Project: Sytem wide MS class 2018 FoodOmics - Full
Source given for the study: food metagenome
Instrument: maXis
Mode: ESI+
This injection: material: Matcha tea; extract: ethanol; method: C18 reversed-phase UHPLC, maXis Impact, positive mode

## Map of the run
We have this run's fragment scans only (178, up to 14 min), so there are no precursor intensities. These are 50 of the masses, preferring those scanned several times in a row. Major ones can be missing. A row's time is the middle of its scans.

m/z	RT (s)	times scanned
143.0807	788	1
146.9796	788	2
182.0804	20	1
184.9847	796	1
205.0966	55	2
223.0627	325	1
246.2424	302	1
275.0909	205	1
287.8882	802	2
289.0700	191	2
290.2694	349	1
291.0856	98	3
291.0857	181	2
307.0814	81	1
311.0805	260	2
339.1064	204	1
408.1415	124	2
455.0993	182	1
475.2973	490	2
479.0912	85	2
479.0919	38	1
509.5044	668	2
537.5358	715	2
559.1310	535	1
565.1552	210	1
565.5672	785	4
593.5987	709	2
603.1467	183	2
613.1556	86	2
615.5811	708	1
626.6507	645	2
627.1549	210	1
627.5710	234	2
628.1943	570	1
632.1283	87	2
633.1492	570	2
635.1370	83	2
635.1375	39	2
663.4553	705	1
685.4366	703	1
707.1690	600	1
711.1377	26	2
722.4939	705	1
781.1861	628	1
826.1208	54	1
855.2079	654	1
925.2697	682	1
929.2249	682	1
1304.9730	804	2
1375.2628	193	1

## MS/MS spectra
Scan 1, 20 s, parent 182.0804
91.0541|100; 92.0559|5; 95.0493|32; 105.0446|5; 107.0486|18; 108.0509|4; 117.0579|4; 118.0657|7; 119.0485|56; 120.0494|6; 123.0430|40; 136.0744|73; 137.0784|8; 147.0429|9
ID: [M+H]+ of Tyrosine (C9H11NO3); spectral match. NC(Cc1ccc(O)cc1)C(=O)O The spectrum does not separate it from 3-Hydroxyphenylalanine (NC(Cc1cccc(O)c1)C(=O)O). (Organic acids and derivatives / Carboxylic acids and derivatives).
Assigned peaks: 147.0429 C9H7O2+; 136.0744 C8H10NO+; 123.0430 C7H7O2+; 119.0485 C8H7O+; 118.0657 C8H8N+; 107.0486 C7H7O+; 95.0493 C6H7O+; 91.0541 C7H7+

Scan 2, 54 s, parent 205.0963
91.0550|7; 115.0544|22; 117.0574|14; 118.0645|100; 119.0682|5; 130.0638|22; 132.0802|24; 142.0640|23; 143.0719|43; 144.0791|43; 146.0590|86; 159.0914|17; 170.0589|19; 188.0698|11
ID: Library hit: Tryptophan; C11H12N2O2; [M+H]+; NC(Cc1c[nH]c2ccccc12)C(=O)O. (Organoheterocyclic compounds > Indoles and derivatives).
Assigned peaks: 188.0698 C11H10NO2+; 170.0589 C11H8NO+; 159.0914 C10H11N2+ tryptophan immonium; 146.0590 C9H8NO+; 144.0791 C10H10N+; 142.0640 C10H8N+; 132.0802 C9H10N+ (*Cc1c[nH]c2ccccc12); 130.0638 C9H8N+ indolylmethyl (quinolinium); 118.0645 C8H8N+ (*c1c[nH]c2ccccc12); 115.0544 C9H7+; 91.0550 C7H7+

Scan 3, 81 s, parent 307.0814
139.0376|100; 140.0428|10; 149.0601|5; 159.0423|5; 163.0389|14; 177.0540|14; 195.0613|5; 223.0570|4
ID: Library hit: Epigallocatechin; C15H14O7; [M+H]+; Oc1cc(O)c2c(c1)OC(c1cc(O)c(O)c(O)c1)C(O)C2. Compound class: Phenylpropanoids and polyketides / Flavonoids.
Assigned peaks: 223.0570 C11H11O5+; 177.0540 C10H9O3+; 163.0389 C9H7O3+; 159.0423 C10H7O2+; 149.0601 C9H9O2+; 139.0376 C7H7O3+

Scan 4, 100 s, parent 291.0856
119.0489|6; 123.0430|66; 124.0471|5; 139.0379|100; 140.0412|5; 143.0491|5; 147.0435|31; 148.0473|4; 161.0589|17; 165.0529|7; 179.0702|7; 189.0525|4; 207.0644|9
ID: Level 2: epicatechin | C15H14O6 | [M+H]+ | Oc1cc(O)c2c(c1)OC(c1ccc(O)c(O)c1)C(O)C2 Alternative with the same formula: 3`,4,4`,5,7-Pentahydroxyflavan (Oc1cc(O)c2c(c1)OC(c1ccc(O)c(O)c1)CC2O).
Assigned peaks: 207.0644 C11H11O4+; 189.0525 C11H9O3+; 179.0702 C10H11O3+; 165.0529 C9H9O3+; 161.0589 C10H9O2+; 147.0435 C9H7O2+; 143.0491 C10H7O+; 139.0379 C7H7O3+; 123.0430 C7H7O2+; 119.0489 C8H7O+

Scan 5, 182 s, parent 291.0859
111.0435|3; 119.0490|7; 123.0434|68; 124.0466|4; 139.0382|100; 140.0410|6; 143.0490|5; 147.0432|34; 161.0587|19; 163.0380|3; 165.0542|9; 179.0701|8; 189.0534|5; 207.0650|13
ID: Neutral formula C15H14O6 ([M+H]+); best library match epicatechin, SMILES C1(c2ccc(O)c(O)c2)Oc2cc(O)cc(O)c2CC1O. Alternative with the same formula: 3`,4,4`,5,7-Pentahydroxyflavan (Oc1cc(O)c2c(c1)OC(c1ccc(O)c(O)c1)CC2O). Belongs to Flavonoids.
Assigned peaks: 207.0650 C11H11O4+; 189.0534 C11H9O3+; 179.0701 C10H11O3+; 165.0542 C9H9O3+; 163.0380 C9H7O3+; 161.0587 C10H9O2+; 147.0432 C9H7O2+; 143.0490 C10H7O+; 139.0382 C7H7O3+; 123.0434 C7H7O2+; 119.0490 C8H7O+; 111.0435 C6H7O2+

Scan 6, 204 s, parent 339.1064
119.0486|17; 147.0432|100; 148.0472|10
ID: Tentatively 4-P-Coumaroylquinic acid, O=C(C=Cc1ccc(O)cc1)OC1C(O)CC(O)(C(=O)O)CC1O or a related isomer (C16H18O8, [M+H]+). Estimated probability 0.58.
Assigned peaks: 147.0432 C9H7O2+; 119.0486 C8H7O+

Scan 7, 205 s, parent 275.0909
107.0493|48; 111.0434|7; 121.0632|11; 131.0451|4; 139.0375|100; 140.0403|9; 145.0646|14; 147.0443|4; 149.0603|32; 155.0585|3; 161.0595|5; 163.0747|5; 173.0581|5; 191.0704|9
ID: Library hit: Afzelechin; C15H14O5; [M+H]+; Oc1ccc(C2Oc3cc(O)cc(O)c3CC2O)cc1. Compound class: Flavonoids.
Assigned peaks: 191.0704 C11H11O3+; 173.0581 C11H9O2+; 163.0747 C10H11O2+; 161.0595 C10H9O2+; 149.0603 C9H9O2+; 147.0443 C9H7O2+; 145.0646 C10H9O+; 139.0375 C7H7O3+; 121.0632 C8H9O+; 111.0434 C6H7O2+; 107.0493 C7H7O+ hydroxybenzyl

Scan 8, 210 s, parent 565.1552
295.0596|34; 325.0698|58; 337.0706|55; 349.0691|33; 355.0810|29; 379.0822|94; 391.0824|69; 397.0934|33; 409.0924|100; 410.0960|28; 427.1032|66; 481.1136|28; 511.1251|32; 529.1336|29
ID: [M+H]+, C26H28O14, O=c1cc(-c2ccc(O)cc2)oc2c(C3OC(CO)C(O)C(O)C3O)c(O)c(C3OCC(O)C(O)C3O)c(O)c12, Isoschaftoside [level 2] The spectrum does not separate it from Schaftoside (O=c1cc(-c2ccc(O)cc2)oc2c(C3OCC(O)C(O)C3O)c(O)c(C3OC(CO)C(O)C(O)C3O)c(O)c12).
Assigned peaks: 529.1336 C26H25O12+; 511.1251 C26H23O11+; 481.1136 C25H21O10+; 409.0924 C15H21O13+; 391.0824 C15H19O12+; 379.0822 C14H19O12+; 355.0810 C19H15O7+; 337.0706 C19H13O6+; 325.0698 C18H13O6+; 295.0596 C17H11O5+

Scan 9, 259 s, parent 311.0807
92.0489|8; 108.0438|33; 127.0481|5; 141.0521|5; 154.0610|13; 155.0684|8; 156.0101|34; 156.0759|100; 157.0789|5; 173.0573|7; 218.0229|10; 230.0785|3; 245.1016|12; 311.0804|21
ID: Likely Sulfadimethoxine, COc1cc(NS(=O)(=O)c2ccc(N)cc2)nc(OC)n1 (C12H14N4O4S, [M+H]+). Estimated probability 0.79. Class: Benzene and substituted derivatives.
Assigned peaks: 311.0804 precursor; 245.1016 C12H13N4O2+; 218.0229 C6H8N3O4S+ (*S(=O)(=O)Nc1cc(OC)nc(OC)n1); 156.0759 C6H10N3O2+ (*Nc1cc(OC)nc(OC)n1); 156.0101 C6H6NO2S+ (*S(=O)(=O)c1ccc(N)cc1); 154.0610 C6H8N3O2+ (*Nc1cc(OC)nc(OC)n1); 127.0481 C5H7N2O2+; 108.0438 C6H6NO+; 92.0489 C6H6N+ (*c1ccc(N)cc1)
Structure candidates for C12H14N4O4S [M+H]+, most likely first: Sulfadimethoxine, COc1cc(NS(=O)(=O)c2ccc(N)cc2)nc(OC)n1: 79%; sulphamoprine, COc1cc(OC)nc(NS(=O)(=O)c2ccc(N)cc2)n1: 9%; Sulfadoxine, COc1ncnc(NS(=O)(=O)c2ccc(N)cc2)c1OC: 5%; none of these: 7%

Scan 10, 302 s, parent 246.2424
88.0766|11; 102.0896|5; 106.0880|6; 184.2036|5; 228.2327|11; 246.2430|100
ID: Ion C14H32NO2+, likely [M+H]+ of C14H31NO2; structure open. Estimated probability 0.91.
Assigned peaks: 246.2430 precursor; 228.2327 C14H30NO+; 184.2036 C12H26N+; 102.0896 C5H12NO+; 88.0766 C4H10NO+
Structure candidates, most likely first: 2-[decyl(2-hydroxyethyl)amino]ethanol, CCCCCCCCCCN(CCO)CCO as [M+H]+: 33%; Myristic acid, CCCCCCCCCCCCCC(=O)O as [M+NH4]+: 29%; none of these: 38%

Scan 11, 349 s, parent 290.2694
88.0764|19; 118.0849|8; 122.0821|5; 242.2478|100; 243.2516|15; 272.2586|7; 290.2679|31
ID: Ion C16H36NO3+, likely [M+H]+ of C16H35NO3; structure open. Estimated probability 0.81.
Assigned peaks: 290.2679 precursor; 272.2586 C16H34NO2+; 242.2478 C15H32NO+; 118.0849 C5H12NO2+; 88.0764 C4H10NO+
Structure candidates for C16H35NO3 [M+H]+, most likely first: N,N-bis(2-hydroxyethyl)dodecan-1-amine oxide, CCCCCCCCCCCC[N+]([O-])(CCO)CCO: 46%; none of these: 54%

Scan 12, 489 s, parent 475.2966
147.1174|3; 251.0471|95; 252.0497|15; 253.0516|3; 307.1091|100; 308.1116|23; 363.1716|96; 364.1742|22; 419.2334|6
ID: Ion C28H44O4P+, likely [M+H]+ of C28H43O4P; structure open. Estimated probability 0.90. Class: Organic phosphoric acids and derivatives.
Assigned peaks: 419.2334 C24H36O4P+; 363.1716 C20H28O4P+; 307.1091 C16H20O4P+

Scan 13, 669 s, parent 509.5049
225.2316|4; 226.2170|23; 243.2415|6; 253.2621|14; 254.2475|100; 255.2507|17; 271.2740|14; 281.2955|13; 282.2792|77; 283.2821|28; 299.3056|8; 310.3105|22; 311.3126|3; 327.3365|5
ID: Tentatively N-[2-(tetradecanoylamino)ethyl]hexadecanamide, CCCCCCCCCCCCCCCC(=O)NCCNC(=O)CCCCCCCCCCCCC or a related isomer (C32H64N2O2, [M+H]+). Estimated probability 0.50. Class: Fatty Acyls.
Assigned peaks: 327.3365 C20H43N2O+; 310.3105 C20H40NO+; 299.3056 C18H39N2O+; 282.2792 C18H36NO+; 281.2955 C18H37N2+; 271.2740 C16H35N2O+; 254.2475 C16H32NO+; 253.2621 C16H33N2+; 243.2415 C14H31N2O+; 226.2170 C14H28NO+; 225.2316 C14H29N2+

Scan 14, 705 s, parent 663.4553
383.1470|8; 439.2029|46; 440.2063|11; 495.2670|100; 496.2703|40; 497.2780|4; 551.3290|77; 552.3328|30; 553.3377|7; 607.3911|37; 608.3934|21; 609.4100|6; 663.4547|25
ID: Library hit: Tris(2,4-di-tert-butylphenyl)phosphate; C42H63O4P; [M+H]+; CC(C)(C)c1ccc(OP(=O)(Oc2ccc(C(C)(C)C)cc2C(C)(C)C)Oc2ccc(C(C)(C)C)cc2C(C)(C)C)c(C(C)(C)C)c1.
Assigned peaks: 663.4547 precursor; 607.3911 C38H56O4P+; 551.3290 C34H48O4P+; 497.2780 C30H42O4P+; 495.2670 C30H40O4P+; 439.2029 C26H32O4P+

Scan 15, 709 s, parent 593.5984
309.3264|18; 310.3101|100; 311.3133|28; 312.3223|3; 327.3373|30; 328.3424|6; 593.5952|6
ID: [M+H]+ of C38H76N2O2; probably CCCCCCCCCCCCCCCCCC(=O)NCCNC(=O)CCCCCCCCCCCCCCCCC or a near isomer. Estimated probability 0.75. Class: Fatty Acyls.
Assigned peaks: 593.5952 precursor; 327.3373 C20H43N2O+; 310.3101 C20H40NO+; 309.3264 C20H41N2+

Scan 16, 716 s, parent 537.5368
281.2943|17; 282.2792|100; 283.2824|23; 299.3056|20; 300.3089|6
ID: Tentatively N-[2-(hexadecanoylamino)ethyl]hexadecanamide, CCCCCCCCCCCCCCCC(=O)NCCNC(=O)CCCCCCCCCCCCCCC or a related isomer (C34H68N2O2, [M+H]+). Estimated probability 0.68. Class: Fatty Acyls.
Assigned peaks: 299.3056 C18H39N2O+; 282.2792 C18H36NO+; 281.2943 C18H37N2+

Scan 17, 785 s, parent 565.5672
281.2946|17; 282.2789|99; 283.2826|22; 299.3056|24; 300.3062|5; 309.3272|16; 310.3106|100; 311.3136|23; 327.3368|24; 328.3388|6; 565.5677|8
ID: Tentatively N-[2-(hexadecanoylamino)ethyl]octadecanamide, CCCCCCCCCCCCCCCCCC(=O)NCCNC(=O)CCCCCCCCCCCCCCC or a related isomer (C36H72N2O2, [M+H]+). Estimated probability 0.63. Class: Fatty Acyls.
Assigned peaks: 565.5677 precursor; 327.3368 C20H43N2O+; 310.3106 C20H40NO+; 309.3272 C20H41N2+; 299.3056 C18H39N2O+; 282.2789 C18H36NO+; 281.2946 C18H37N2+

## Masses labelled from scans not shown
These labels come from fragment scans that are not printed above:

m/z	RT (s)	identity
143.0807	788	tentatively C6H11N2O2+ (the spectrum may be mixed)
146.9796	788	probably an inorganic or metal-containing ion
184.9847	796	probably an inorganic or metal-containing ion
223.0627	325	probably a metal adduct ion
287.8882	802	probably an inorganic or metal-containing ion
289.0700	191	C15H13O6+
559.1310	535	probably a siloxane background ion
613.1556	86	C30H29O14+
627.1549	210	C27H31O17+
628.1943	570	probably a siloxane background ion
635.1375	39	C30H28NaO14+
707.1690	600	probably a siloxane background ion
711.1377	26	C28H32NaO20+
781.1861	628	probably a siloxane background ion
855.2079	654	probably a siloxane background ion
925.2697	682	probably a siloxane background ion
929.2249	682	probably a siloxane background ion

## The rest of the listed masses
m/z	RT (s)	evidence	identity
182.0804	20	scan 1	putatively Tyrosine or an isomer, C9H11NO3 [M+H]+
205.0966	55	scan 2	putatively Tryptophan, C11H12N2O2 [M+H]+
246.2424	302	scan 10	probably C14H31NO2 [M+H]+
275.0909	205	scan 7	putatively Afzelechin, C15H14O5 [M+H]+
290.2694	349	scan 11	probably C16H35NO3 [M+H]+
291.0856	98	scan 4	putatively epicatechin or an isomer, C15H14O6 [M+H]+
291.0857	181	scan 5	putatively epicatechin or an isomer, C15H14O6 [M+H]+
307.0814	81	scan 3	putatively Epigallocatechin, C15H14O7 [M+H]+
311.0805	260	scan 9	likely Sulfadimethoxine, C12H14N4O4S [M+H]+, often an added standard
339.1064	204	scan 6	tentatively 4-P-Coumaroylquinic acid or an isomer, C16H18O8 [M+H]+
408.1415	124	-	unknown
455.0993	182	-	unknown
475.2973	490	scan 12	probably C28H43O4P [M+H]+
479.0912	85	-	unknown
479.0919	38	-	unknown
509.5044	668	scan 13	tentatively N-[2-(tetradecanoylamino)ethyl]hexadecanamide or an isomer, C32H64N2O2 [M+H]+, usually a lab contaminant
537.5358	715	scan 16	tentatively N-[2-(hexadecanoylamino)ethyl]hexadecanamide or an isomer, C34H68N2O2 [M+H]+, usually a lab contaminant
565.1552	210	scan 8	putatively Isoschaftoside or an isomer, C26H28O14 [M+H]+
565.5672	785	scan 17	tentatively N-[2-(hexadecanoylamino)ethyl]octadecanamide or an isomer, C36H72N2O2 [M+H]+, usually a lab contaminant
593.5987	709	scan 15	likely CCCCCCCCCCCCCCCCCC(=O)NCCNC(=O)CCCCCCCCCCCCCCCCC or an isomer, C38H76N2O2 [M+H]+, usually a lab contaminant
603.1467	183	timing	probably [2M+Na]+ of the molecule that gives 291.0857 (putatively epicatechin or an isomer)
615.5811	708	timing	probably [M+Na]+ of the molecule that gives 593.5987 (C38H76N2O2), usually a lab contaminant
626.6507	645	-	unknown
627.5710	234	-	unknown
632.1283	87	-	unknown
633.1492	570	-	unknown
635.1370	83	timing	probably [2M+Na]+ of the molecule that gives 307.0814 (putatively Epigallocatechin)
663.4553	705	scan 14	putatively Tris(2,4-di-tert-butylphenyl)phosphate, C42H63O4P [M+H]+, usually a lab contaminant
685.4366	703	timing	probably [M+Na]+ of the molecule that gives 663.4553 (putatively Tris(2,4-di-tert-butylphenyl)phosphate), usually a lab contaminant
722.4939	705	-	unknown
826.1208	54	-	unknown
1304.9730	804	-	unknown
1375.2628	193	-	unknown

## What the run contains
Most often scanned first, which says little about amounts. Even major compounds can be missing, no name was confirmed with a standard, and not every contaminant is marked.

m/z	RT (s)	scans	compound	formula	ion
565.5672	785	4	tentatively N-[2-(hexadecanoylamino)ethyl]octadecanamide or an isomer, usually a lab contaminant	C36H72N2O2	[M+H]+
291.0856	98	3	putatively epicatechin or an isomer	C15H14O6	[M+H]+
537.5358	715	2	tentatively N-[2-(hexadecanoylamino)ethyl]hexadecanamide or an isomer, usually a lab contaminant	C34H68N2O2	[M+H]+
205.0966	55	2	putatively Tryptophan	C11H12N2O2	[M+H]+
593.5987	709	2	likely CCCCCCCCCCCCCCCCCC(=O)NCCNC(=O)CCCCCCCCCCCCCCCCC or an isomer, usually a lab contaminant	C38H76N2O2	[M+H]+
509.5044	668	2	tentatively N-[2-(tetradecanoylamino)ethyl]hexadecanamide or an isomer, usually a lab contaminant	C32H64N2O2	[M+H]+
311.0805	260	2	likely Sulfadimethoxine, often an added standard	C12H14N4O4S	[M+H]+
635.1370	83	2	putatively Epigallocatechin	C15H14O7	probably [2M+Na]+
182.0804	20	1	putatively Tyrosine or an isomer	C9H11NO3	[M+H]+
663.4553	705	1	putatively Tris(2,4-di-tert-butylphenyl)phosphate, usually a lab contaminant	C42H63O4P	[M+H]+
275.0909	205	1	putatively Afzelechin	C15H14O5	[M+H]+
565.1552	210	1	putatively Isoschaftoside or an isomer	C26H28O14	[M+H]+
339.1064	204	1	tentatively 4-P-Coumaroylquinic acid or an isomer	C16H18O8	[M+H]+